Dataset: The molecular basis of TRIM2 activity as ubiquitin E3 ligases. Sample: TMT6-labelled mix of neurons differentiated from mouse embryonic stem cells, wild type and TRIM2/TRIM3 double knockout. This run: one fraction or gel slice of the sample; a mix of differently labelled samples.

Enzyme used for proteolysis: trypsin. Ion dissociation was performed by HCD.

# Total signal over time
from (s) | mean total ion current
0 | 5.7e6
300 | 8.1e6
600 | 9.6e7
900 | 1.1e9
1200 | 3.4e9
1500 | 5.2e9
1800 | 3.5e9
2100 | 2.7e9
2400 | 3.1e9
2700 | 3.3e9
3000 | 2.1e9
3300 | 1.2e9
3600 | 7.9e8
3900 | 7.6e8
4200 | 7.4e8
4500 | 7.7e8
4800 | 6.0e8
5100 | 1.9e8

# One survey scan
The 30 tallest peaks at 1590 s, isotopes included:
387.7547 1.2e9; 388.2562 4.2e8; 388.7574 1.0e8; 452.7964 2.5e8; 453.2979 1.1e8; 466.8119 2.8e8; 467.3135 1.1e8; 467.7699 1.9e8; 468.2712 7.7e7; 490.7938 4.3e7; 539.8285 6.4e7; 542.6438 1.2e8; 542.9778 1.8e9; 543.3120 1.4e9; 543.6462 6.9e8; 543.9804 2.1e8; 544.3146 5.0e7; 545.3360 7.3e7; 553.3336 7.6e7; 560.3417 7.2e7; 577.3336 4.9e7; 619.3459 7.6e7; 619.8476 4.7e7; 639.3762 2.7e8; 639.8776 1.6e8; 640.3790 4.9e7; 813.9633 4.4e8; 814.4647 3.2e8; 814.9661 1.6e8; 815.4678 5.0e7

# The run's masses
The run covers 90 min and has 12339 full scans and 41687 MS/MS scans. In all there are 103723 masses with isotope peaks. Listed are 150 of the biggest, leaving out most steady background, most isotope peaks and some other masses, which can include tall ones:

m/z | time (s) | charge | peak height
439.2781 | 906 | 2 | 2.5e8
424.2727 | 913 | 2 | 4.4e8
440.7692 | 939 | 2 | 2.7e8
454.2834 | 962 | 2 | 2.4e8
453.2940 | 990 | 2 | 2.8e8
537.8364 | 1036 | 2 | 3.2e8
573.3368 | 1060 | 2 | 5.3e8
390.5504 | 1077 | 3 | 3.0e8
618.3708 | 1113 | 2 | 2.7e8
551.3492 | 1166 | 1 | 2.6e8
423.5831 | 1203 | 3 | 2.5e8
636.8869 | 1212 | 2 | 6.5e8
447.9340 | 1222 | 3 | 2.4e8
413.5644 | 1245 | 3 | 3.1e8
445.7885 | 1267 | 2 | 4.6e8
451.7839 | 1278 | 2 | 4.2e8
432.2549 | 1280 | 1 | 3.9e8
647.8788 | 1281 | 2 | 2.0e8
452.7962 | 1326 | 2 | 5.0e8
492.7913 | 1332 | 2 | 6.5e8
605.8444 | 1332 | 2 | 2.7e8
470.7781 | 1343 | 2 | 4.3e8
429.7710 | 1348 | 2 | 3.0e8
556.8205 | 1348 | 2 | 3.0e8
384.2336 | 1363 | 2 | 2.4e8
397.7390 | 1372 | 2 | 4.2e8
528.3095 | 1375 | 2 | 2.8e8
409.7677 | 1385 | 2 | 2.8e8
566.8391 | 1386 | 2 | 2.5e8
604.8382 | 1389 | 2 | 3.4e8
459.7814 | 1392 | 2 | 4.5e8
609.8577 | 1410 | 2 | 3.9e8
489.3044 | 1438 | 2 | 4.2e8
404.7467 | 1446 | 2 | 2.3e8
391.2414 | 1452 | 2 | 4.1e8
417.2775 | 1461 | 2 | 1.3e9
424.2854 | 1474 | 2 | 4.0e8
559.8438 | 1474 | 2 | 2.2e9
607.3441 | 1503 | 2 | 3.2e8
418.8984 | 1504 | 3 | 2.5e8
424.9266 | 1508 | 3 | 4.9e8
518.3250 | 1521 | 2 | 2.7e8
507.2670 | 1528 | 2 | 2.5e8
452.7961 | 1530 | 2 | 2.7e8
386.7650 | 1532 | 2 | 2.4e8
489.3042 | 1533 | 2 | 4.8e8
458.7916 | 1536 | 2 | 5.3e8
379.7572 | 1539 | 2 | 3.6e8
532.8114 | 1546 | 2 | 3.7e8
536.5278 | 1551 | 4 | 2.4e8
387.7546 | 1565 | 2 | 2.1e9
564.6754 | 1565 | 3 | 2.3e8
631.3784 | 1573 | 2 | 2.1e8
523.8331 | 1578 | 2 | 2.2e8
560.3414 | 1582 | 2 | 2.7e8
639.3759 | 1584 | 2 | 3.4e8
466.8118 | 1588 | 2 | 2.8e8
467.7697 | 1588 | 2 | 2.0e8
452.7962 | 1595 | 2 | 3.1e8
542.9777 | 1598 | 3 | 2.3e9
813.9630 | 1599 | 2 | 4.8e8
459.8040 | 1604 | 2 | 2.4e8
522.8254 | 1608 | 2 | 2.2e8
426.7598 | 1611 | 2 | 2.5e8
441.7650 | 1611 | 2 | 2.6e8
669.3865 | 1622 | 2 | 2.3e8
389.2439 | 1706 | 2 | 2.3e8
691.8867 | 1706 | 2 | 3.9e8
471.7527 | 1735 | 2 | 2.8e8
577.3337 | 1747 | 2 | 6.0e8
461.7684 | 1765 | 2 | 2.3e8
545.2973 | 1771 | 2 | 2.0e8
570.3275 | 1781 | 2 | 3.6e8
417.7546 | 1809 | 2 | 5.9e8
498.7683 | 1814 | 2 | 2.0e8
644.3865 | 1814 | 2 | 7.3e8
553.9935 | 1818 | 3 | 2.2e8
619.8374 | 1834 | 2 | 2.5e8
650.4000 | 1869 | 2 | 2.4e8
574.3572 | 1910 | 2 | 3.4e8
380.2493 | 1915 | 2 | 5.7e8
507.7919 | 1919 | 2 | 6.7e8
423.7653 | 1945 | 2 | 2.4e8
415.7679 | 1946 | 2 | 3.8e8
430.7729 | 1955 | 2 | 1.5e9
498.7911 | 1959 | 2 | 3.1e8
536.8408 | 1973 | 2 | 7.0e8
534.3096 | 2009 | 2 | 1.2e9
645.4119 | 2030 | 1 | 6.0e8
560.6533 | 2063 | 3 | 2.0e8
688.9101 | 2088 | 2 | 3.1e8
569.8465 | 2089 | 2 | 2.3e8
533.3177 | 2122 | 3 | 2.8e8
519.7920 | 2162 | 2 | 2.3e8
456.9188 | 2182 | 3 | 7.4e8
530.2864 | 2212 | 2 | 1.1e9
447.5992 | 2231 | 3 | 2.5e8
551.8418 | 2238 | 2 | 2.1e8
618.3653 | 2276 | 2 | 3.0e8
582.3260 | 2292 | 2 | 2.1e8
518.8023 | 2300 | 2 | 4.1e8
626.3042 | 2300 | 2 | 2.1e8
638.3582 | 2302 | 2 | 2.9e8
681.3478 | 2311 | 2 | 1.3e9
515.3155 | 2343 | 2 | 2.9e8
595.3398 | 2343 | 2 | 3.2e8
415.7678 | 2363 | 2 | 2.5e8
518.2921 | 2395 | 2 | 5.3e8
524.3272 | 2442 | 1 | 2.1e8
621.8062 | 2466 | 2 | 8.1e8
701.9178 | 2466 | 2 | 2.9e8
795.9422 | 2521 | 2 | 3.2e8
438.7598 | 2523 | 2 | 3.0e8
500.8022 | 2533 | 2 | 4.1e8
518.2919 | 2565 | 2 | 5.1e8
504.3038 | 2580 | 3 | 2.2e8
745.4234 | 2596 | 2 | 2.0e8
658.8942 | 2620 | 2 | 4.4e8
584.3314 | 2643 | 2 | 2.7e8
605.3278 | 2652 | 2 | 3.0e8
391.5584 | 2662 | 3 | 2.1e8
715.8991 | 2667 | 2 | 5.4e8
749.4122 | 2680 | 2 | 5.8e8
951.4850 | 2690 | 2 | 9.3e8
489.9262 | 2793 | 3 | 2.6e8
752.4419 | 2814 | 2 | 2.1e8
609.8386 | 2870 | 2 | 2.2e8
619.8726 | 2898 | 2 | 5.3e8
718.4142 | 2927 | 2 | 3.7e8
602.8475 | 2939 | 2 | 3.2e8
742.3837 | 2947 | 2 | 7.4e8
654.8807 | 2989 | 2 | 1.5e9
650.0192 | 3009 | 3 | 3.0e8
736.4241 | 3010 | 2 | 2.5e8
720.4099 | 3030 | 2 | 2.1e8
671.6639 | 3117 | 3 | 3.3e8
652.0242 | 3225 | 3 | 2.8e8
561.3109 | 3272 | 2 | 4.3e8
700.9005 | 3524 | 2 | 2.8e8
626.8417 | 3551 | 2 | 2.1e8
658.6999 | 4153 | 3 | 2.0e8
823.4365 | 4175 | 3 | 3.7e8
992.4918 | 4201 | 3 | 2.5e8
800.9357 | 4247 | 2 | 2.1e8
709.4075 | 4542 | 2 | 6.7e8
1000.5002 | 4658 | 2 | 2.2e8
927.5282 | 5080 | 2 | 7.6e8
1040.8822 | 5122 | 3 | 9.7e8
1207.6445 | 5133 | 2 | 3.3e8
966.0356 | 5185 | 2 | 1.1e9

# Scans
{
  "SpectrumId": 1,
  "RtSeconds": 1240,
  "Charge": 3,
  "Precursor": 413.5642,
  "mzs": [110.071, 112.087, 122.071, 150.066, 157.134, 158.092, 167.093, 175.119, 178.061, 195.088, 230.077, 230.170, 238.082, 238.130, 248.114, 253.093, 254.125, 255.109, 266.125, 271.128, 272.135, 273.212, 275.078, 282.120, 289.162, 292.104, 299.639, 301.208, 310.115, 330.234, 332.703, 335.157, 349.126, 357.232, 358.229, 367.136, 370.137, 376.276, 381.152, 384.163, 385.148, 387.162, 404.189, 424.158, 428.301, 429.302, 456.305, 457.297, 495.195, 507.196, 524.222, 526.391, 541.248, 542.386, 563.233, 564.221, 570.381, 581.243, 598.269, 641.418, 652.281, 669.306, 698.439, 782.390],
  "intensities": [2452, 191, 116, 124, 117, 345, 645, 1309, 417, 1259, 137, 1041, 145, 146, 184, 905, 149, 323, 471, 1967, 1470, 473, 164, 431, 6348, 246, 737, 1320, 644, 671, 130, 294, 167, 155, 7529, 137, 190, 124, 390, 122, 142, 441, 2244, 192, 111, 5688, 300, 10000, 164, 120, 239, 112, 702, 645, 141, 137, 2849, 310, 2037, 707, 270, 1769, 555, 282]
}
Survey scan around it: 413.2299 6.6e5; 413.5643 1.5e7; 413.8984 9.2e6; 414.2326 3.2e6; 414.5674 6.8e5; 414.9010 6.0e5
Call: (tmt)-AGVLAGHDNR - 99%
Source protein: Guanine nucleotide-binding protein G(I)/G(S)/G(T) subunit beta-2 (Gnb2, P62880) (or a close relative)
Fragment matches: H immonium = 110.071 | R-17 immonium = 112.087 | y1-17 = 158.092 | int GH-28 = 167.093 | y1 = 175.119 | int GH = 195.088 | int DN = 230.077 | intact tag = 230.170 | int HD = 253.093 | int AGH = 266.125 | y4(2+) = 271.128 | y2-17 = 272.135 | a1 = 273.212 | y2 = 289.162 | y5(2+) = 299.639 | b1 = 301.208 | int GHD = 310.115 | a2 = 330.234 | y6(2+) = 335.157 | b2 = 358.229 | int HDN = 367.136 | int AGHD = 381.152 | y3-17 = 387.162 | y3 = 404.189 | int GHDN = 424.158 | a3 = 429.302 | b3 = 457.297 | y4-17 = 524.222 | y4 = 541.248 | a4 = 542.386 | b4 = 570.381 | y5-17 = 581.243 | y5 = 598.269 | b5 = 641.418 | y6-17 = 652.281 | y6 = 669.306 | b6 = 698.439 | y7 = 782.390

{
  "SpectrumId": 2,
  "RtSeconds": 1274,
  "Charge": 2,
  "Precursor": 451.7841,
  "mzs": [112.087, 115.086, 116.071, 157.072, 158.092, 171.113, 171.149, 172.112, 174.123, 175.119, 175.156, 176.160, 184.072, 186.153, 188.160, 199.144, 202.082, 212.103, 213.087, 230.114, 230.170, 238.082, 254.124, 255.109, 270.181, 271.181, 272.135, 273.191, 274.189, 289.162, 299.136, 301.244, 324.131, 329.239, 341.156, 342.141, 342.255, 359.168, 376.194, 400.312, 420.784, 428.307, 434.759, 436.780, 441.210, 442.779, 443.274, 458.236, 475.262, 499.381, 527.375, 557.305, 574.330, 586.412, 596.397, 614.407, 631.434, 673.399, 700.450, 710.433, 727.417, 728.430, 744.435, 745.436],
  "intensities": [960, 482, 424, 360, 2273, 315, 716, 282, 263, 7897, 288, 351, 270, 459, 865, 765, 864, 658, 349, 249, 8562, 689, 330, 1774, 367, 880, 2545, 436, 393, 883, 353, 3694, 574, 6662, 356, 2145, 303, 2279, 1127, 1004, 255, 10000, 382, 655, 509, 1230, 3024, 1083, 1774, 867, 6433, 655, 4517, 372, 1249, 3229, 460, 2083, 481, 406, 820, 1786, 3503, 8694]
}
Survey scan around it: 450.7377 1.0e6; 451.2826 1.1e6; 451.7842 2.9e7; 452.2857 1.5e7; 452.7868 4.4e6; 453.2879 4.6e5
Call: (tmt)-VVVSGGR - 90%
Source protein: Electron transfer flavoprotein subunit alpha, mitochondrial (Etfa, Q99LC5)
Fragment matches: R-17 immonium = 112.087 | y1-17 = 158.092 | int VV-28 = 171.149 | y1 = 175.119 | int SGG-18 = 184.072 | int VV = 199.144 | int SGG = 202.082 | intact tag = 230.170 | y3-17 = 272.135 | y3 = 289.162 | a1 = 301.244 | b1 = 329.239 | y4-17 = 359.168 | y4 = 376.194 | a2 = 400.312 | b2 = 428.307 | precursor-18(2+) = 442.779 | precursor-17(2+) = 443.274 | y5-17 = 458.236 | y5 = 475.262 | a3 = 499.381 | b3 = 527.375 | y6-17 = 557.305 | y6 = 574.330 | a4 = 586.412 | b4-18 = 596.397 | b4 = 614.407

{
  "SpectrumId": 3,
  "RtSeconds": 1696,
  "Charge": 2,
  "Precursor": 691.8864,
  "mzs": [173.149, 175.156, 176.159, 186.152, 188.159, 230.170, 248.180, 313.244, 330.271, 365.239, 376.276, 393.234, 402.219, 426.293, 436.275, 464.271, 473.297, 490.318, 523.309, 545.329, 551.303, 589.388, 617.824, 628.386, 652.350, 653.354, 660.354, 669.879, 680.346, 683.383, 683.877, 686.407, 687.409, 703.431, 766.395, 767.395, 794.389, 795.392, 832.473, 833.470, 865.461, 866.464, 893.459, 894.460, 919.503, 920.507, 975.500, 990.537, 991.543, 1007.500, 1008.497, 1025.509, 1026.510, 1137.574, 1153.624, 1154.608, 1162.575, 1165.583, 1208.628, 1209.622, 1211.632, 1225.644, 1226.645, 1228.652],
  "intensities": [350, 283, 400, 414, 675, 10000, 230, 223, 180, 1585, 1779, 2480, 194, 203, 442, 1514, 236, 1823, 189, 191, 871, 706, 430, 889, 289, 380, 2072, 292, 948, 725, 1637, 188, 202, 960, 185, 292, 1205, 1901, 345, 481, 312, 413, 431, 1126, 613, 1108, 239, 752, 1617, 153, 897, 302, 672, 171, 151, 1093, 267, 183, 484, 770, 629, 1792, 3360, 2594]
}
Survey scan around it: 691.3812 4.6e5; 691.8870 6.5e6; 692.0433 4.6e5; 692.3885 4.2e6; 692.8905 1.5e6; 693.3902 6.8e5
Call: (tmt)-YASENVNK(tmt) - 99%
Source protein: Ras-related protein Rab-1A (Rab1a, P62821) (or a close relative)
Fragment matches: intact tag = 230.170 | a1 = 365.239 | y1 = 376.276 | b1 = 393.234 | a2 = 436.275 | b2 = 464.271 | y2-17 = 473.297 | y2 = 490.318 | a3 = 523.309 | b3 = 551.303 | y3 = 589.388 | a4 = 652.350 | b4 = 680.346 | y4-17 = 686.407 | y4 = 703.431 | a5 = 766.395 | b5 = 794.389 | y5 = 832.473 | a6 = 865.461 | b6 = 893.459 | y6 = 919.503 | y7 = 990.537 | b7 = 1007.500

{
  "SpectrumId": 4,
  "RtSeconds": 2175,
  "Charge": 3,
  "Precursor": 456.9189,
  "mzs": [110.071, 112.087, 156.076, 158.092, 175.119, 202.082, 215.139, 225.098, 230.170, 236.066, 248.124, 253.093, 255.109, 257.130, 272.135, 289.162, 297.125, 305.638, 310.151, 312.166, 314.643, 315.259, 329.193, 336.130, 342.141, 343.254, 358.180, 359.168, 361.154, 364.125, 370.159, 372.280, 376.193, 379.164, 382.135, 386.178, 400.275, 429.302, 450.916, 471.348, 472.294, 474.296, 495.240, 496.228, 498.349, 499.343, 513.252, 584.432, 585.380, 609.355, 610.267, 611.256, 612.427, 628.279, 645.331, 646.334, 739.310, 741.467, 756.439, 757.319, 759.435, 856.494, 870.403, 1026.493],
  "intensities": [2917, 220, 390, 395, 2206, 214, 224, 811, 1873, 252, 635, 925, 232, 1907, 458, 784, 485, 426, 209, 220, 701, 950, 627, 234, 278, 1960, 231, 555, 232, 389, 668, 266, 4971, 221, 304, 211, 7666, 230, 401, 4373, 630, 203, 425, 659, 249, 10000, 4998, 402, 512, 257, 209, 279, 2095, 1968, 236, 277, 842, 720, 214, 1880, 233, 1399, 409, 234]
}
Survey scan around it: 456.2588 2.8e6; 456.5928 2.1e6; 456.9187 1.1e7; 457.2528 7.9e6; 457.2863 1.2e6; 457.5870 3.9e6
Call: (tmt)-LGVIEDHSNR - 99%
Source protein: Endoplasmin (Hsp90b1, P08113) (or a close relative)
Fragment matches: H immonium = 110.071 | R-17 immonium = 112.087 | y1-17 = 158.092 | y1 = 175.119 | int SN = 202.082 | int HS = 225.098 | intact tag = 230.170 | y4-18(2+) = 248.124 | int DH = 253.093 | y4(2+) = 257.130 | y2-17 = 272.135 | y2 = 289.162 | y5-18(2+) = 305.638 | y5(2+) = 314.643 | a1 = 315.259 | b1 = 343.254 | y3-18 = 358.180 | y3-17 = 359.168 | int EDH-18 = 364.125 | y6-18(2+) = 370.159 | a2 = 372.280 | y3 = 376.193 | y6(2+) = 379.164 | int EDH = 382.135 | b2 = 400.275 | precursor-18(3+) = 450.916 | a3 = 471.348 | y4-18 = 495.240 | y4-17 = 496.228 | b3 = 499.343 | y4 = 513.252 | a4 = 584.432 | y5-18 = 610.267 | y5-17 = 611.256 | b4 = 612.427 | y5 = 628.279 | y6-18 = 739.310 | b5 = 741.467 | y6 = 757.319 | b6 = 856.494 | y7 = 870.403 | y9 = 1026.493

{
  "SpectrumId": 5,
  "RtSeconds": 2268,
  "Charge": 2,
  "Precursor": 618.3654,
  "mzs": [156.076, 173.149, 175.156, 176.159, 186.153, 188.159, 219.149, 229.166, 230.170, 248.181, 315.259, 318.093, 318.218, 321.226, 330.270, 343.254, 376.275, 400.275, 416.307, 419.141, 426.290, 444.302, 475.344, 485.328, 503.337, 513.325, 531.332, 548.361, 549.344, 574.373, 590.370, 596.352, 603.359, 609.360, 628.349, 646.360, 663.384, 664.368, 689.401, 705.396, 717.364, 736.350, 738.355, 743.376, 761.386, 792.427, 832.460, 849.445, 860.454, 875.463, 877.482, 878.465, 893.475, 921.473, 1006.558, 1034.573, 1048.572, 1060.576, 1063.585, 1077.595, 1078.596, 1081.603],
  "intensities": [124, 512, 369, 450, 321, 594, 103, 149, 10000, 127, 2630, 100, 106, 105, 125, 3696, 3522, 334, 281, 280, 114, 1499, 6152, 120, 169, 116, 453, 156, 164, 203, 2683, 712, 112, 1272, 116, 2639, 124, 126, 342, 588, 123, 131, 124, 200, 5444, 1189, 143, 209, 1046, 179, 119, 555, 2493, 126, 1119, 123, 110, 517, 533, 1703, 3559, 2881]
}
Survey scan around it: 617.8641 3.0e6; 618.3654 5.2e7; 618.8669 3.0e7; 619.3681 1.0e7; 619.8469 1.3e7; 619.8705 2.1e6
Call: (tmt)-LTSDDVK(tmt) - 99%
Source protein: Probable E3 ubiquitin-protein ligase HERC1 (HERC1, Q15751, Homo sapiens) (or a close relative)
Fragment matches: intact tag = 230.170 | a1 = 315.259 | int SDD = 318.093 | b1 = 343.254 | y1 = 376.275 | a2 = 416.307 | int TSDD = 419.141 | b2-18 = 426.290 | b2 = 444.302 | y2 = 475.344 | a3 = 503.337 | b3-18 = 513.325 | b3 = 531.332 | y3 = 590.370 | precursor-18(2+) = 609.360 | b4-18 = 628.349 | b4 = 646.360 | y4 = 705.396 | b5-18 = 743.376 | b5 = 761.386 | y5 = 792.427 | a6 = 832.460 | b6 = 860.454 | y6-18 = 875.463 | y6 = 893.475

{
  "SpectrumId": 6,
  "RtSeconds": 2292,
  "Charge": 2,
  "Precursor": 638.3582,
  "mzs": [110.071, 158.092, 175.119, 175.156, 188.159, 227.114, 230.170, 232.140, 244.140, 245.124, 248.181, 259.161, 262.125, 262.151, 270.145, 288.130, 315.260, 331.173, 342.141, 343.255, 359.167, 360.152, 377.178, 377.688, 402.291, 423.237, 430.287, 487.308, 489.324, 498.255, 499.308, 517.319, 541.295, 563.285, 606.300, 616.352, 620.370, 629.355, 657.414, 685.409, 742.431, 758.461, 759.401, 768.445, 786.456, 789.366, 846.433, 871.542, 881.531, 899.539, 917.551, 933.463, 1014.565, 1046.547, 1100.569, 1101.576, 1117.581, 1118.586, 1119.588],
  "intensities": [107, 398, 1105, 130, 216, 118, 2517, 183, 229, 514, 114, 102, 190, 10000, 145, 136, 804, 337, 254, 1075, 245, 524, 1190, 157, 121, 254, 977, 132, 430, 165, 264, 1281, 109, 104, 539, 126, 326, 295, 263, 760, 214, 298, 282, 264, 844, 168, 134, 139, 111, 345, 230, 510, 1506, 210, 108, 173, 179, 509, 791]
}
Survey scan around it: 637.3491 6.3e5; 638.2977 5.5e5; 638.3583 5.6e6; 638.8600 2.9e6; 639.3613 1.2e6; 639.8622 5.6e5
Call: (tmt)-LSSPATLN(deam)SR - 99%
Source protein: Trypsin (P00761, Sus scrofa), a common contaminant
Fragment matches: y1-17 = 158.092 | y1 = 175.119 | intact tag = 230.170 | y2-18 = 244.140 | y2-17 = 245.124 | y2 = 262.151 | int PAT = 270.145 | a1 = 315.260 | b1 = 343.255 | y3-18 = 359.167 | y3-17 = 360.152 | y3 = 377.178 | a2 = 402.291 | b2 = 430.287 | a3 = 489.324 | int PATLN(deam) = 498.255 | b3-18 = 499.308 | b3 = 517.319 | precursor-18(2+) = 629.355 | a5 = 657.414 | b5 = 685.409 | a6 = 758.461 | y7 = 759.401 | b6-18 = 768.445 | b6 = 786.456 | y8 = 846.433 | a7 = 871.542 | b7-18 = 881.531 | b7 = 899.539 | y9 = 933.463 | b8 = 1014.565

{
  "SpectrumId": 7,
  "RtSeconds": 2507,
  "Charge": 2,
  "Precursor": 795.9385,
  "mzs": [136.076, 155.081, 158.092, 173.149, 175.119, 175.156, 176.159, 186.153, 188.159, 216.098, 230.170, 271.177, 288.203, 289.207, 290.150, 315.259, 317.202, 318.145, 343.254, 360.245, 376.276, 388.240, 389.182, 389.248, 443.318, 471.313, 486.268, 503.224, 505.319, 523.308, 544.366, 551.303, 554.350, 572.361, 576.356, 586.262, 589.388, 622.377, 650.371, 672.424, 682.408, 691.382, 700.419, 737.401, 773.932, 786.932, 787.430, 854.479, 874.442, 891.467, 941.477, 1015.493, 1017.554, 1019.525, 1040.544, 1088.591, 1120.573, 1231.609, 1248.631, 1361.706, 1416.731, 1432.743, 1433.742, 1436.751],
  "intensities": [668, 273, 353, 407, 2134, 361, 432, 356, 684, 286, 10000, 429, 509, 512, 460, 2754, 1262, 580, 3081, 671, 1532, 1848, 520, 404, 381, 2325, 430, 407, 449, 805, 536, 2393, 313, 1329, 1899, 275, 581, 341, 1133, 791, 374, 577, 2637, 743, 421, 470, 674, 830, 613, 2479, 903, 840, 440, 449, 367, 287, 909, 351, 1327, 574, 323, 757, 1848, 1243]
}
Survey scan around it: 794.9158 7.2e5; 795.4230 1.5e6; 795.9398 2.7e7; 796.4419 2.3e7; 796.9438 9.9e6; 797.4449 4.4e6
Call: (tmt)-IQTQPGYANTLR - 90%
Source protein: Solute carrier family 25 member 3 (Slc25a3, Q8VEM8)
Fragment matches: Y immonium = 136.076 | int PG = 155.081 | y1-17 = 158.092 | y1 = 175.119 | int NT = 216.098 | intact tag = 230.170 | y2-17 = 271.177 | y2 = 288.203 | a1 = 315.259 | int PGY = 318.145 | b1 = 343.254 | int PGYA = 389.182 | y3 = 389.248 | a2 = 443.318 | b2 = 471.313 | y4-17 = 486.268 | int PGYAN = 503.224 | a3 = 544.366 | b3-18 = 554.350 | b3 = 572.361 | a4 = 672.424 | b4-18 = 682.408 | b4 = 700.419 | y6 = 737.401 | precursor-18(2+) = 786.932 | precursor-17(2+) = 787.430 | y8-17 = 874.442 | y8 = 891.467 | b7 = 1017.554 | y9 = 1019.525 | b8 = 1088.591 | y10 = 1120.573 | y11-17 = 1231.609 | y11 = 1248.631

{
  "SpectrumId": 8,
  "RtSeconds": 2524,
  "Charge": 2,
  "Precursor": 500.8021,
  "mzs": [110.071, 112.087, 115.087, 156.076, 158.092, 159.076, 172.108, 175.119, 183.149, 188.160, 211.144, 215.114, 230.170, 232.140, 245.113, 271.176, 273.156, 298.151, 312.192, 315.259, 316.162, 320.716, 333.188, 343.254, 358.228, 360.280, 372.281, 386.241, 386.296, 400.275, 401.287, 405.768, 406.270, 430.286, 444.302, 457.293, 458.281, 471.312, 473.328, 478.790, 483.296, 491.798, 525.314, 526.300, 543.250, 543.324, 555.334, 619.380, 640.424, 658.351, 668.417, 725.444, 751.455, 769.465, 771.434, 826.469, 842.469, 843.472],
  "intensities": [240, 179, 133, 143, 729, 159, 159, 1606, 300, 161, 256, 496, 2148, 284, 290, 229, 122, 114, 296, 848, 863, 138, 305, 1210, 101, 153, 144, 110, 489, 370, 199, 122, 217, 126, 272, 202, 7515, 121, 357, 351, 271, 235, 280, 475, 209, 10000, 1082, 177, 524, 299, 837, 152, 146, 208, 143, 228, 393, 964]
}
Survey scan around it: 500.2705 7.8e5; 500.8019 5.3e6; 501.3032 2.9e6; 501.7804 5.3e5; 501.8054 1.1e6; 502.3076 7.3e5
Call: (tmt)-LDPITGR - 98%
Source protein: Heterogeneous nuclear ribonucleoprotein D0 (Hnrnpd, Q60668)
Fragment matches: R-17 immonium = 112.087 | y1-17 = 158.092 | int TG = 159.076 | y1 = 175.119 | int PI-28 = 183.149 | int PI = 211.144 | y2-17 = 215.114 | intact tag = 230.170 | y2 = 232.140 | int PIT = 312.192 | a1 = 315.259 | y3-17 = 316.162 | y3 = 333.188 | b1 = 343.254 | a2 = 430.286 | b2 = 458.281 | precursor-18(2+) = 491.798 | y5-18 = 525.314 | y5-17 = 526.300 | y5 = 543.324 | b3 = 555.334 | a4 = 640.424 | y6 = 658.351 | b4 = 668.417 | b5-18 = 751.455 | b5 = 769.465

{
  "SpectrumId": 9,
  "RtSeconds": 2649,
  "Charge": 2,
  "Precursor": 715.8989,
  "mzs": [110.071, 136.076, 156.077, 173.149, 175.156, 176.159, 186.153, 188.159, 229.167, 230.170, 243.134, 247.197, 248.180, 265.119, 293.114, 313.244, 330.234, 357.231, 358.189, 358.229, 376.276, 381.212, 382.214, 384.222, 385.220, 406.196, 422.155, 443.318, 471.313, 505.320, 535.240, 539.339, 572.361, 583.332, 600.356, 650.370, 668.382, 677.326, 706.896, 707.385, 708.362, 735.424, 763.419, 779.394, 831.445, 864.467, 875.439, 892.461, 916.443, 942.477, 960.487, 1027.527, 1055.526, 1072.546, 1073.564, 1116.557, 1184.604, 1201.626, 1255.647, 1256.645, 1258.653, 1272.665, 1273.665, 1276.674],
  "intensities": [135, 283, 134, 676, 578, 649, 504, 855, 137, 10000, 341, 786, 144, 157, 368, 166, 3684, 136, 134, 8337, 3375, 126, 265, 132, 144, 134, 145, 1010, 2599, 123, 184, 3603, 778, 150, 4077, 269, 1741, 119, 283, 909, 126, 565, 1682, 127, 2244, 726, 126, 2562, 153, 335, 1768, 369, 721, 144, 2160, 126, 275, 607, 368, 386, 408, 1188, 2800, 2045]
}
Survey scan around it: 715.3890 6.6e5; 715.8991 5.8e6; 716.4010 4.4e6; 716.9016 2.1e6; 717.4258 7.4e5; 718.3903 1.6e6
Call: (tmt)-QIEYEYK(tmt) - 99%
Source protein: Lamin-B1 (Lmnb1, P14733)
Fragment matches: Y immonium = 136.076 | intact tag = 230.170 | int IE = 243.134 | int EY-28 = 265.119 | int EY = 293.114 | a1 = 330.234 | b1 = 358.229 | y1 = 376.276 | int IEY = 406.196 | int EYE = 422.155 | a2 = 443.318 | b2 = 471.313 | int IEYE = 535.240 | y2 = 539.339 | a3 = 572.361 | b3-17 = 583.332 | b3 = 600.356 | y3-18 = 650.370 | y3 = 668.382 | precursor-18(2+) = 706.896 | precursor-17(2+) = 707.385 | a4 = 735.424 | b4 = 763.419 | y4 = 831.445 | a5 = 864.467 | b5-17 = 875.439 | b5 = 892.461 | y5-18 = 942.477 | y5 = 960.487 | a6 = 1027.527 | b6 = 1055.526 | y6 = 1073.564

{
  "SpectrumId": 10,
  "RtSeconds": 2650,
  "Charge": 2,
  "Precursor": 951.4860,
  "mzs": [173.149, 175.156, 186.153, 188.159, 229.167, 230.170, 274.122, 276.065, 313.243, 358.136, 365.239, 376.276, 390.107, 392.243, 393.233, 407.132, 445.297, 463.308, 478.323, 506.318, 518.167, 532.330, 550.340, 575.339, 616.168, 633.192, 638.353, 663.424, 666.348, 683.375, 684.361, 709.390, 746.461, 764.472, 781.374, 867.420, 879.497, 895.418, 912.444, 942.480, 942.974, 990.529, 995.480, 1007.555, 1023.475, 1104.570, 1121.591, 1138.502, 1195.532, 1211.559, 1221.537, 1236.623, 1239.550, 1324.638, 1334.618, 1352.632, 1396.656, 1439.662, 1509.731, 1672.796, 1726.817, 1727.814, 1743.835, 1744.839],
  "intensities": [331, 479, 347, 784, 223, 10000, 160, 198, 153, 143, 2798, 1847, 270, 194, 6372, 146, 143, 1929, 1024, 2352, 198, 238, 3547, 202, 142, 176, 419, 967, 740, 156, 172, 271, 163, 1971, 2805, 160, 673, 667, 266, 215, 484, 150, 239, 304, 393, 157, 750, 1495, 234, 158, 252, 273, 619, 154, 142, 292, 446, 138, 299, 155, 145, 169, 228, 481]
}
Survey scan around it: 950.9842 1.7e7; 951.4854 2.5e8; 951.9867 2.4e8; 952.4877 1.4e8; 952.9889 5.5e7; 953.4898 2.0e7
Call: (tmt)-YIC(cam)DNQDTISSK(tmt) - 99%
Source protein: Albumin (ALB, P02769, Bos taurus), a common contaminant
Fragment matches: intact tag = 230.170 | int IC(cam) = 274.122 | int C(cam)D = 276.065 | int DNQ = 358.136 | a1 = 365.239 | y1 = 376.276 | int C(cam)DN = 390.107 | b1 = 393.233 | y2-18 = 445.297 | y2 = 463.308 | a2 = 478.323 | b2 = 506.318 | int C(cam)DNQ = 518.167 | y3-18 = 532.330 | y3 = 550.340 | a3 = 638.353 | y4 = 663.424 | b3 = 666.348 | y5-18 = 746.461 | y5 = 764.472 | b4 = 781.374 | a5 = 867.420 | y6 = 879.497 | b5 = 895.418 | precursor-18(2+) = 942.480 | precursor-17(2+) = 942.974 | y7-17 = 990.529 | a6 = 995.480 | y7 = 1007.555 | b6 = 1023.475 | y8-17 = 1104.570 | y8 = 1121.591 | b7 = 1138.502 | a8 = 1211.559 | b8-18 = 1221.537 | y9 = 1236.623 | b8 = 1239.550 | a9 = 1324.638 | b9-18 = 1334.618 | b9 = 1352.632 | y10 = 1396.656 | b10 = 1439.662 | y11 = 1509.731

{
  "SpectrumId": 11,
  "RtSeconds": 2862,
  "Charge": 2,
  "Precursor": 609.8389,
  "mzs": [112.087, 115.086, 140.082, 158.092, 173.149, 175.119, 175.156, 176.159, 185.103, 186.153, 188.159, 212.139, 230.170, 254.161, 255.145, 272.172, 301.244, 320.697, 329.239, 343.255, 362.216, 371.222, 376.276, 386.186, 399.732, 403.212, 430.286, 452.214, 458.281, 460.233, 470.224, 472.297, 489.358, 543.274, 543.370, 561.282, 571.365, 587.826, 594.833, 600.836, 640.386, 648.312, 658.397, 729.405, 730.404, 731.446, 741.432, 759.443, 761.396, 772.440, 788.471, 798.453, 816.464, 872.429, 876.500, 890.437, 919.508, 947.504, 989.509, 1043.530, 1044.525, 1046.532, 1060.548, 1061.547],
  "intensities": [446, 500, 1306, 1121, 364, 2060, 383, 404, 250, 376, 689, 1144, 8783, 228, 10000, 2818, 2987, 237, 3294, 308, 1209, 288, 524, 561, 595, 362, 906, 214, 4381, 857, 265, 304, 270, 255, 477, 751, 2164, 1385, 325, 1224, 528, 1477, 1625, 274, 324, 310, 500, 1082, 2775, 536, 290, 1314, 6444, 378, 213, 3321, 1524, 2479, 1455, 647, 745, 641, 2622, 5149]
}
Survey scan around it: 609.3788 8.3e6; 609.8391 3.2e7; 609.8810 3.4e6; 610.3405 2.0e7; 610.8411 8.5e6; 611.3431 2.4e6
Call: (tmt)-VELSTGMPR - 99%
Source protein: Serine/arginine-rich splicing factor 7 (Srsf7, Q8BL97)
Fragment matches: R-17 immonium = 112.087 | y1-17 = 158.092 | y1 = 175.119 | intact tag = 230.170 | y2-18 = 254.161 | y2-17 = 255.145 | y2 = 272.172 | a1 = 301.244 | b1 = 329.239 | y3-17 = 386.186 | y3 = 403.212 | a2 = 430.286 | b2 = 458.281 | y4 = 460.233 | y5-18 = 543.274 | a3 = 543.370 | y5 = 561.282 | b3 = 571.365 | precursor-18(2+) = 600.836 | b4-18 = 640.386 | y6 = 648.312 | b4 = 658.397 | a5 = 731.446 | b5-18 = 741.432 | b5 = 759.443 | y7 = 761.396 | a6 = 788.471 | b6-18 = 798.453 | b6 = 816.464 | y8-18 = 872.429 | y8 = 890.437 | a7 = 919.508 | b7 = 947.504

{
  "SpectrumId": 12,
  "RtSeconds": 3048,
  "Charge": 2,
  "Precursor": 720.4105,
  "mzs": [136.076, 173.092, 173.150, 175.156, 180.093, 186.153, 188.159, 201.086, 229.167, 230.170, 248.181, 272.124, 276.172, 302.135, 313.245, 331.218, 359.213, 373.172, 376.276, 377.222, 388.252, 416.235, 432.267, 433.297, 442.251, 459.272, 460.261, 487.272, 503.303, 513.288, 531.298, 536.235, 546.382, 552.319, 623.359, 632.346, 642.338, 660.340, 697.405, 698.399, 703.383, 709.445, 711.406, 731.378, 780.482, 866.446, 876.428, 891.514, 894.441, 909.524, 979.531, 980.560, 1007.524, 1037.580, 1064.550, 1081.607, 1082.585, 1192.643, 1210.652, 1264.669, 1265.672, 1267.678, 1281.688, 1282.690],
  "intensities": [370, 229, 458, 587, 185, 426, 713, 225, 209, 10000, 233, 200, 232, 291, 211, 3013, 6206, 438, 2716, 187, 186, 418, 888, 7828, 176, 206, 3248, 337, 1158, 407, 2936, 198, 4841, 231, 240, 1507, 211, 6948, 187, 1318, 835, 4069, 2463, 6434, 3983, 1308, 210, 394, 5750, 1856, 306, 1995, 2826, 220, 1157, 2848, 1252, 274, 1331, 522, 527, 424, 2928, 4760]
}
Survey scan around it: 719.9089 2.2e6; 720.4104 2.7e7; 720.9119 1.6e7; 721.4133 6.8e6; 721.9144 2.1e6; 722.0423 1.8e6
Call: (tmt)-ETAEAYLGK(tmt) - 99%
Source protein: Endoplasmic reticulum chaperone BiP (Hspa5, P20029)
Fragment matches: Y immonium = 136.076 | int TA = 173.092 | int AE = 201.086 | intact tag = 230.170 | int AEA = 272.124 | int TAE = 302.135 | a1 = 331.218 | b1 = 359.213 | int TAEA = 373.172 | y1 = 376.276 | a2 = 432.267 | y2 = 433.297 | b2-18 = 442.251 | b2 = 460.261 | a3 = 503.303 | b3-18 = 513.288 | b3 = 531.298 | y3 = 546.382 | a4 = 632.346 | b4 = 660.340 | a5 = 703.383 | y4 = 709.445 | precursor-18(2+) = 711.406 | b5 = 731.378 | y5 = 780.482 | a6 = 866.446 | b6-18 = 876.428 | y6-18 = 891.514 | b6 = 894.441 | y6 = 909.524 | a7 = 979.531 | y7 = 980.560 | b7 = 1007.524 | b8 = 1064.550 | y8 = 1081.607

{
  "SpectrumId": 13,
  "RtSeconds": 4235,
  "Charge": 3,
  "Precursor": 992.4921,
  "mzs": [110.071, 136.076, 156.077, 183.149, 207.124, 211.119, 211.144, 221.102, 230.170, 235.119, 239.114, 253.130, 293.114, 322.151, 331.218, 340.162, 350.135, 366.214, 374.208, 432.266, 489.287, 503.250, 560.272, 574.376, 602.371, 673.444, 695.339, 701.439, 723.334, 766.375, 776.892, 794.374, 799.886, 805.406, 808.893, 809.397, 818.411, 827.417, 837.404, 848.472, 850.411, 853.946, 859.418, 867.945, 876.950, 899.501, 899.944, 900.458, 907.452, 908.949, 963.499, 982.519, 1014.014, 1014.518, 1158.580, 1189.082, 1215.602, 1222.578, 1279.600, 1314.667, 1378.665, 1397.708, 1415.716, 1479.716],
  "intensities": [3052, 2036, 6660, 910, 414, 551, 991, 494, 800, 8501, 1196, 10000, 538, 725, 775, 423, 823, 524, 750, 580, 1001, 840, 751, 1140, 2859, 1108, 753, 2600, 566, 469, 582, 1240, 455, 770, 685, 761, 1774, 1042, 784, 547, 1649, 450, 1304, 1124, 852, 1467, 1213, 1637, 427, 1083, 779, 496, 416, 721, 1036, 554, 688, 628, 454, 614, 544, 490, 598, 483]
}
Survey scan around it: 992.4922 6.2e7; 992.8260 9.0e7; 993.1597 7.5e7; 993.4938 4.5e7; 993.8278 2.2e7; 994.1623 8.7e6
Call: (tmt)-TTGIVM(ox)DSGDGVTHTVPIYEGYALPH - 99%
Source protein: Actin, cytoplasmic 1 (Actb, P60710) (or a close relative)
Fragment matches: H immonium = 110.071 | Y immonium = 136.076 | y1 = 156.077 | int PI-28 = 183.149 | int TH-28 = 211.119 | int PI = 211.144 | int TH-18 = 221.102 | intact tag = 230.170 | y2-18 = 235.119 | int TH = 239.114 | y2 = 253.130 | int YE = 293.114 | int THT-18 = 322.151 | b1 = 331.218 | int THT = 340.162 | int YEG = 350.135 | y3 = 366.214 | int PIY = 374.208 | b2 = 432.266 | b3 = 489.287 | int PIYE = 503.250 | int PIYEG = 560.272 | a4 = 574.376 | b4 = 602.371 | a5 = 673.444 | b5 = 701.439 | int PIYEGY = 723.334 | b14-18(2+) = 799.886 | b14(2+) = 808.893 | b14(2+)+i = 809.397 | b6 = 848.472 | b15-18(2+) = 850.411 | b15(2+) = 859.418 | b7-64 = 899.501 | b16-18(2+) = 899.944 | b16(2+) = 908.949 | b7 = 963.499 | b18(2+) = 1014.014 | b18(2+)+i = 1014.518 | b10-64 = 1158.580 | b11-64 = 1215.602 | b10 = 1222.578 | b11 = 1279.600 | b12-64 = 1314.667 | b12 = 1378.665 | b13-64 = 1415.716 | b13 = 1479.716

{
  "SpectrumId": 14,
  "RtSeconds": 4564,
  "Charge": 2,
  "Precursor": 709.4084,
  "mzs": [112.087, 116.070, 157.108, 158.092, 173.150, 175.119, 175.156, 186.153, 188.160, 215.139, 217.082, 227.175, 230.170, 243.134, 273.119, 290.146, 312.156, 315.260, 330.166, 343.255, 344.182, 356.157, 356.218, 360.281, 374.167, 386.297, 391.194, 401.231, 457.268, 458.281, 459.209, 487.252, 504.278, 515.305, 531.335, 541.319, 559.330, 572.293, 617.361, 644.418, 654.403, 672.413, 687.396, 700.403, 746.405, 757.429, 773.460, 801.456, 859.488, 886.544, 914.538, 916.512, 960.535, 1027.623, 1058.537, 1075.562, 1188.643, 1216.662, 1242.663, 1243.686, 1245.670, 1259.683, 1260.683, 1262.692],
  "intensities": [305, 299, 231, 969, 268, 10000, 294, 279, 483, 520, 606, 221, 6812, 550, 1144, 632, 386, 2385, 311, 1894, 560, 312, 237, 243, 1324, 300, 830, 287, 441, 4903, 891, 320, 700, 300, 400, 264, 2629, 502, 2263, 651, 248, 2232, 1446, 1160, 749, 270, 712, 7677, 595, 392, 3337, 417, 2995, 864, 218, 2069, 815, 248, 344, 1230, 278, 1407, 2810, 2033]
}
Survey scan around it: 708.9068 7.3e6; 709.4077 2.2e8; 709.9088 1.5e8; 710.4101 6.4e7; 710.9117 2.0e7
Call: (tmt)-IDTIEIITDR - 99%
Source protein: Heterogeneous nuclear ribonucleoproteins A2/B1 (Hnrnpa2b1, O88569)
Fragment matches: R-17 immonium = 112.087 | y1-18 = 157.108 | y1-17 = 158.092 | y1 = 175.119 | int TI = 215.139 | int DT = 217.082 | int II = 227.175 | intact tag = 230.170 | int IE = 243.134 | y2-17 = 273.119 | y2 = 290.146 | int DTI-18 = 312.156 | a1 = 315.260 | int DTI = 330.166 | b1 = 343.255 | int TIE = 344.182 | int IEI = 356.218 | y3-17 = 374.167 | y3 = 391.194 | int TIEI = 457.268 | b2 = 458.281 | int DTIE = 459.209 | y4-17 = 487.252 | y4 = 504.278 | a3 = 531.335 | b3-18 = 541.319 | b3 = 559.330 | y5 = 617.361 | a4 = 644.418 | b4-18 = 654.403 | b4 = 672.413 | precursor-18(2+) = 700.403 | y6 = 746.405 | a5 = 773.460 | b5 = 801.456 | y7 = 859.488 | a6 = 886.544 | b6 = 914.538 | y8 = 960.535 | b7 = 1027.623 | y9-17 = 1058.537 | y9 = 1075.562

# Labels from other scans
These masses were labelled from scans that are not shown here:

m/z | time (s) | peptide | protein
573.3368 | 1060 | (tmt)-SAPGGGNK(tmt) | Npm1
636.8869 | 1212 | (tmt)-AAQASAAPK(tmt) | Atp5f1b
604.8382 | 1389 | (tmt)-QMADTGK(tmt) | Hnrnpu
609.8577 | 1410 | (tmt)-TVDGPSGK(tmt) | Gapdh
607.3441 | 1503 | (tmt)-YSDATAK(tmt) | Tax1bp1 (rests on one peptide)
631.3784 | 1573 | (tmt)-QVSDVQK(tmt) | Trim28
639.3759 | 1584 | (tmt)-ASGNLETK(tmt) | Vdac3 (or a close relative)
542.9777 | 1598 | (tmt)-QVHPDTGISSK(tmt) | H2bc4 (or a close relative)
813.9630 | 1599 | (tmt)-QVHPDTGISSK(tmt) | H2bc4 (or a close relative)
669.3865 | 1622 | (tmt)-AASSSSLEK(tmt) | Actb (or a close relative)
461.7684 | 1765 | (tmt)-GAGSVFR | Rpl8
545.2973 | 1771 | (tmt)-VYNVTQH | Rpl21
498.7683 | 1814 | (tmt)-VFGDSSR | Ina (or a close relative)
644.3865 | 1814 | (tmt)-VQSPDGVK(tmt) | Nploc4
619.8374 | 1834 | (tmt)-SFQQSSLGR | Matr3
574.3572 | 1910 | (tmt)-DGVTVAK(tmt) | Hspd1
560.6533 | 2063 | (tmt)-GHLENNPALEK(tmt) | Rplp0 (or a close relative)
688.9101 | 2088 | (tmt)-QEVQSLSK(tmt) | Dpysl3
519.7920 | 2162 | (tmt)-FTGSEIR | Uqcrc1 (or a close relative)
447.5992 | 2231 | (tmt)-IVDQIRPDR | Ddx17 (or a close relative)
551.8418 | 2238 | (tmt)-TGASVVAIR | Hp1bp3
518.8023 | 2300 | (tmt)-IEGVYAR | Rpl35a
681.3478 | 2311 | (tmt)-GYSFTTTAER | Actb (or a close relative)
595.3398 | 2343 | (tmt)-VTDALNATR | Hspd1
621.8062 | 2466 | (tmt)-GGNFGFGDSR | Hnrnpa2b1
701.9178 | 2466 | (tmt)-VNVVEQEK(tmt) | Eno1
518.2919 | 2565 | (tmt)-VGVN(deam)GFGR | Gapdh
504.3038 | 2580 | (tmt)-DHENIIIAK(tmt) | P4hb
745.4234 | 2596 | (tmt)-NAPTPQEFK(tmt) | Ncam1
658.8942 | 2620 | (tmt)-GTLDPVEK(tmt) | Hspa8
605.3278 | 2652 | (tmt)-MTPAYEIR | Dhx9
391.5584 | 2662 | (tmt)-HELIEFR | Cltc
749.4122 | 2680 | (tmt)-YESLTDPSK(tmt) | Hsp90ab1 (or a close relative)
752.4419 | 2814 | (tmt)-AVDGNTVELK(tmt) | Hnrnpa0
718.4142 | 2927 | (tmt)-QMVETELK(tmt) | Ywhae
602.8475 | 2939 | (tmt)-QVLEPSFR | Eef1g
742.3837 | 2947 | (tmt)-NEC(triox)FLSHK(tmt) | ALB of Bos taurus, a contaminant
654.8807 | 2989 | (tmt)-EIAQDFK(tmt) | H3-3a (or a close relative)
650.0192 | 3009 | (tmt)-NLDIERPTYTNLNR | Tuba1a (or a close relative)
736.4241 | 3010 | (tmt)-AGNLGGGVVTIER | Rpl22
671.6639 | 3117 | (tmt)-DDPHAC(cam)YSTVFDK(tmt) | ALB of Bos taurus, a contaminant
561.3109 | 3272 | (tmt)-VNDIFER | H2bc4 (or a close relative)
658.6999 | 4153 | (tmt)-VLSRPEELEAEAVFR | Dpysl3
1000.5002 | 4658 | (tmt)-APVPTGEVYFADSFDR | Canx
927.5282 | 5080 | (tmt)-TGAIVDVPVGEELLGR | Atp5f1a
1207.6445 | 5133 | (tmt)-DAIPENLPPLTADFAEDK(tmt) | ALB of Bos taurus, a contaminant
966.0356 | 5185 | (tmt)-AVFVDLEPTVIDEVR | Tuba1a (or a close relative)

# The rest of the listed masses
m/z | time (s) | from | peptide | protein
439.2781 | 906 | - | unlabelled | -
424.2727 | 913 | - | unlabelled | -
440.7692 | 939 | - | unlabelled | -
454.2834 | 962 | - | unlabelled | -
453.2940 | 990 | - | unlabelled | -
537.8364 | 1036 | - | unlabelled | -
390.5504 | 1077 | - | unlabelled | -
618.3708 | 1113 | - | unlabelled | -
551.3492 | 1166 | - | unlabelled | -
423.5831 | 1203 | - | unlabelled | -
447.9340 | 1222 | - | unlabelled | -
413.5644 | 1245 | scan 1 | (tmt)-AGVLAGHDNR | Gnb2 (or a close relative)
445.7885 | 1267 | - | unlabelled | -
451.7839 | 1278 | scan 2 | (tmt)-VVVSGGR | Etfa
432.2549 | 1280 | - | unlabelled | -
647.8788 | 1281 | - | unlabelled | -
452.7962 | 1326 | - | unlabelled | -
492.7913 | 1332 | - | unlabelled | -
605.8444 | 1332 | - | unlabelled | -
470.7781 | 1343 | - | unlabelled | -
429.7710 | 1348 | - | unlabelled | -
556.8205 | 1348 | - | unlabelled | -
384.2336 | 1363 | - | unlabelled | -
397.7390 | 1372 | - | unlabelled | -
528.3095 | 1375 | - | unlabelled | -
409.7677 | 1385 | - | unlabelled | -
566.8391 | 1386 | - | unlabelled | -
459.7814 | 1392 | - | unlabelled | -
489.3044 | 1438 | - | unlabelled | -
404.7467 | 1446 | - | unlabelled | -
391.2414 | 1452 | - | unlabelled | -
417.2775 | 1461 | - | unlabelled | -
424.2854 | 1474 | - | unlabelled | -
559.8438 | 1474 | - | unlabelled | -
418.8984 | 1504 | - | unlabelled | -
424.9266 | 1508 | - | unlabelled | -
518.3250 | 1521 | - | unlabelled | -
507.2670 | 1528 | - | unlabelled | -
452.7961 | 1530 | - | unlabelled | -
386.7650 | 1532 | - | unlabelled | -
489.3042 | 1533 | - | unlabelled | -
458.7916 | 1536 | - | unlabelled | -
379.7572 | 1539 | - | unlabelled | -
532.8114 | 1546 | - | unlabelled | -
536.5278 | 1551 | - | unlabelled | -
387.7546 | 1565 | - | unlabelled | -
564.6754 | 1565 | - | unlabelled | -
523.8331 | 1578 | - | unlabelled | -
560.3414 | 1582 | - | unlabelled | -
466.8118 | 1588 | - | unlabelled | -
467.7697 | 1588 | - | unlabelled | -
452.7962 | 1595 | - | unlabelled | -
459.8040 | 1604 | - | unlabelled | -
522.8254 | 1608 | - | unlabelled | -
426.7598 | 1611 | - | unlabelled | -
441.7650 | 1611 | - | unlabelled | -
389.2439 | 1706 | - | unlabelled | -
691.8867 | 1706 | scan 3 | (tmt)-YASENVNK(tmt) | Rab1a (or a close relative)
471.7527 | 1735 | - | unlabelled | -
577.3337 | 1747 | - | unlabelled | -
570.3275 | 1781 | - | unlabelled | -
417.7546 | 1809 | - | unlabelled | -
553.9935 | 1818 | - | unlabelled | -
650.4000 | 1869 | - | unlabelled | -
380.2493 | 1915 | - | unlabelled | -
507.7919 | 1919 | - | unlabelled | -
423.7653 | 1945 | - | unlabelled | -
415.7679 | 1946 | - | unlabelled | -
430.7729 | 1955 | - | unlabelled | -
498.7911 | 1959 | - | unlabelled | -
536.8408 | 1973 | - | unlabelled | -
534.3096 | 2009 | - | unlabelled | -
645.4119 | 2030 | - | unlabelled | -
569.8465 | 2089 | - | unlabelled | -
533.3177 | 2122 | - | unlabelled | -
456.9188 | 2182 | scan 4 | (tmt)-LGVIEDHSNR | Hsp90b1 (or a close relative)
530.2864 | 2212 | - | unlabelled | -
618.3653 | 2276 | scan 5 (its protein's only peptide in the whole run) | (tmt)-LTSDDVK(tmt) | HERC1 (or a close relative) (rests on one peptide)
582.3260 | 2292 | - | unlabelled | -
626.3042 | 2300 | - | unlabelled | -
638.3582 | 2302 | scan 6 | (tmt)-LSSPATLN(deam)SR | Trypsin (P00761) of Sus scrofa, a contaminant
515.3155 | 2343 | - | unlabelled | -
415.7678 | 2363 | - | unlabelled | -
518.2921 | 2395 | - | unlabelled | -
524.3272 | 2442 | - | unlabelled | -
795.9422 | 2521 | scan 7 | (tmt)-IQTQPGYANTLR | Slc25a3
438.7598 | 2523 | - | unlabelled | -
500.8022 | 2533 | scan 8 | (tmt)-LDPITGR | Hnrnpd
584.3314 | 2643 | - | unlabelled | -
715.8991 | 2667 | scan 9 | (tmt)-QIEYEYK(tmt) | Lmnb1
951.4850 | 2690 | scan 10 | (tmt)-YIC(cam)DNQDTISSK(tmt) | ALB of Bos taurus, a contaminant
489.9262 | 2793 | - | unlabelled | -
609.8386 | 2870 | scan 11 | (tmt)-VELSTGMPR | Srsf7
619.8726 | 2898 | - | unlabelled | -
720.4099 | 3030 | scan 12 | (tmt)-ETAEAYLGK(tmt) | Hspa5
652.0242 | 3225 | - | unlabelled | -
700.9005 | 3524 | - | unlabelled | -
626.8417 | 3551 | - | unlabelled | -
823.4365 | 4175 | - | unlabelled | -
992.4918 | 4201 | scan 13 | (tmt)-TTGIVM(ox)DSGDGVTHTVPIYEGYALPH | Actb (or a close relative)
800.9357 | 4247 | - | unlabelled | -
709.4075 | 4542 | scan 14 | (tmt)-IDTIEIITDR | Hnrnpa2b1
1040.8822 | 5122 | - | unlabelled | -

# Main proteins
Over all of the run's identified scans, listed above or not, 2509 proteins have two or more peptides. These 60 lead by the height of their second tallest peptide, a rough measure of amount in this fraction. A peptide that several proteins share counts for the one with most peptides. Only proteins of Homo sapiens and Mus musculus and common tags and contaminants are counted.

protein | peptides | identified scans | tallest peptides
Histone H3.3 (H3-3a, P84244) (or a close relative) | 4 | 13 | 2.0e9 1.5e9 1.4e8
Albumin (ALB, P02769, Bos taurus), a common contaminant | 43 | 78 | 9.3e8 7.4e8 3.3e8
Heterogeneous nuclear ribonucleoproteins A2/B1 (Hnrnpa2b1, O88569) | 13 | 25 | 8.1e8 6.7e8 1.0e8
Histone H2B type 1-C/E/G (H2bc4, Q6ZWY9) (or a close relative) | 6 | 16 | 2.3e9 4.3e8 1.5e8
Glyceraldehyde-3-phosphate dehydrogenase (Gapdh, P16858) | 11 | 13 | 5.1e8 3.9e8 9.4e6
60 kDa heat shock protein, mitochondrial (Hspd1, P63038) | 13 | 19 | 3.4e8 3.2e8 1.4e8
Tubulin alpha-1A chain (Tuba1a, P68369) (or a close relative) | 14 | 25 | 1.1e9 3.0e8 3.7e7
Actin, cytoplasmic 1 (Actb, P60710) (or a close relative) | 30 | 52 | 1.3e9 2.5e8 2.3e8
ATP synthase F(1) complex catalytic subunit beta, mitochondrial (Atp5f1b, P56480) | 16 | 31 | 6.5e8 2.4e8 1.5e8
Endoplasmic reticulum chaperone BiP (Hspa5, P20029) | 20 | 26 | 3.8e8 2.1e8 8.7e7
Dihydropyrimidinase-related protein 3 (Dpysl3, Q62188) | 16 | 26 | 3.1e8 2.0e8 1.8e8
14-3-3 protein epsilon (Ywhae, P62259) | 10 | 26 | 3.7e8 1.8e8 1.4e8
ATP synthase F(1) complex subunit alpha, mitochondrial (Atp5f1a, Q03265) | 15 | 23 | 7.6e8 1.8e8 1.2e8
Heat shock cognate 71 kDa protein (Hspa8, P63017) | 14 | 23 | 4.4e8 1.8e8 1.5e8
Isocitrate dehydrogenase [NADP] cytoplasmic (Idh1, O88844) | 9 | 10 | 1.7e8 1.6e8 7.8e6
Endoplasmin (Hsp90b1, P08113) | 12 | 14 | 7.4e8 1.5e8 8.8e7
Ras-related protein Rab-11B (Rab11b, P46638) | 9 | 9 | 1.7e8 1.4e8 5.9e6
Aconitate hydratase, mitochondrial (Aco2, Q99KI0) | 9 | 9 | 1.6e8 1.4e8 1.2e7
Neural cell adhesion molecule 1 (Ncam1, P13595) | 24 | 33 | 2.0e8 1.3e8 8.2e7
Small ribosomal subunit protein eS6 (Rps6, P62754) | 4 | 13 | 1.5e8 1.3e8 1.3e8
Alpha-internexin (Ina, P46660) | 8 | 9 | 2.0e8 1.3e8 6.1e7
Microtubule-associated protein 1B (Map1b, P14873) | 36 | 42 | 1.3e8 1.2e8 9.6e7
Heterogeneous nuclear ribonucleoprotein L (Hnrnpl, Q8R081) | 14 | 18 | 1.6e8 1.2e8 1.0e7
Heterogeneous nuclear ribonucleoprotein U (Hnrnpu, Q8VEK3) | 11 | 14 | 3.4e8 1.2e8 9.0e7
Heterogeneous nuclear ribonucleoprotein R (HNRNPR, O43390, Homo sapiens) | 7 | 10 | 4.1e8 1.2e8 2.8e7
Large ribosomal subunit protein uL16 (Rpl10, Q6ZWV3) | 4 | 6 | 1.4e8 1.2e8 2.2e7
Calnexin (Canx, P35564) | 11 | 18 | 2.2e8 1.1e8 1.1e8
Lamina-associated polypeptide 2, isoforms beta/delta/epsilon/gamma (Tmpo, Q61029) | 8 | 11 | 1.7e8 1.1e8 2.1e7
Protein NipSnap homolog 1 (Nipsnap1, O55125) | 3 | 4 | 1.3e8 1.1e8 1.0e8
Large ribosomal subunit protein uL2 (Rpl8, P62918) | 4 | 4 | 2.3e8 9.8e7 5.9e6
Very-long-chain 3-oxoacyl-CoA reductase (Hsd17b12, O70503) | 3 | 3 | 1.7e8 9.6e7 0
Transcription intermediary factor 1-beta (Trim28, Q62318) | 10 | 15 | 2.1e8 8.6e7 1.3e7
Annexin A2 (Anxa2, P07356) | 6 | 7 | 1.7e8 8.3e7 7.8e7
T-complex protein 1 subunit gamma (Cct3, P80318) | 10 | 13 | 1.6e8 8.2e7 3.8e7
Myosin-10 (Myh10, Q61879) | 27 | 35 | 1.5e8 8.0e7 4.5e7
Lupus La protein homolog (Ssb, P32067) | 6 | 6 | 9.8e7 7.9e7 4.0e7
Clathrin heavy chain 1 (Cltc, Q68FD5) | 18 | 21 | 2.1e8 7.6e7 6.9e7
Myosin-9 (Myh9, Q8VDD5) | 20 | 32 | 7.4e7 7.4e7 5.1e7
Large ribosomal subunit protein uL4 (Rpl4, Q9D8E6) | 5 | 11 | 2.0e8 7.4e7 6.7e7
H1.10 linker histone (H1f10, A0A991ENW0) | 2 | 2 | 7.8e7 6.8e7
Heat shock protein HSP 90-beta (Hsp90ab1, P11499) | 19 | 30 | 5.8e8 6.6e7 5.7e7
Proliferating cell nuclear antigen (Pcna, P17918) | 5 | 8 | 8.8e7 6.5e7 2.6e6
Thyroid hormone receptor-associated protein 3 (Thrap3, Q569Z6) | 10 | 10 | 7.2e7 6.2e7 2.7e7
Calumenin (Calu, O35887) | 9 | 13 | 1.1e8 6.1e7 4.6e7
Ras GTPase-activating protein-binding protein 2 (G3bp2, P97379) | 6 | 8 | 6.7e7 6.1e7 2.7e6
Very-long-chain enoyl-CoA reductase (Tecr, Q9CY27) | 2 | 3 | 1.0e8 6.1e7
Pre-mRNA-processing-splicing factor 8 (Prpf8, Q99PV0) | 22 | 24 | 9.5e7 6.0e7 4.2e7
Keratin, type II cytoskeletal 1 (KRT1, P04264, Homo sapiens), a common contaminant | 15 | 17 | 1.5e8 6.0e7 2.8e7
ATP-dependent RNA helicase A (Dhx9, O70133) | 14 | 17 | 3.0e8 5.9e7 5.4e7
Cytochrome b-c1 complex subunit 1, mitochondrial (Uqcrc1, Q9CZ13) | 8 | 8 | 2.3e8 5.9e7 1.6e7
Cytoplasmic dynein 1 heavy chain 1 (Dync1h1, Q9JHU4) | 37 | 43 | 6.2e7 5.8e7 3.9e7
Elongation factor 1-alpha 1 (Eef1a1, P10126) (or a close relative) | 7 | 12 | 8.3e7 5.8e7 2.8e7
Matrin-3 (Matr3, Q8K310) | 9 | 20 | 2.5e8 5.6e7 2.4e7
Aspartate aminotransferase, mitochondrial (Got2, P05202) | 8 | 9 | 2.0e8 5.5e7 5.0e7
Hypoxia up-regulated protein 1 (Hyou1, Q9JKR6) | 13 | 16 | 5.3e7 5.3e7 4.8e7
Keratin, type II cytoskeletal 2 epidermal (KRT2, P35908, Homo sapiens), a common contaminant | 11 | 13 | 6.2e7 5.3e7 3.2e7
Cytoskeleton-associated protein 4 (Ckap4, Q8BMK4) | 10 | 10 | 1.1e8 5.3e7 9.2e6
Large ribosomal subunit protein eL28 (Rpl28, P41105) | 4 | 5 | 1.3e8 5.3e7 5.8e6
Heterogeneous nuclear ribonucleoprotein U-like protein 2 (Hnrnpul2, Q00PI9) | 6 | 10 | 7.7e7 5.2e7 1.6e7
Heterogeneous nuclear ribonucleoprotein H3 (HNRNPH3, P31942, Homo sapiens) | 6 | 6 | 5.6e7 5.1e7 6.8e6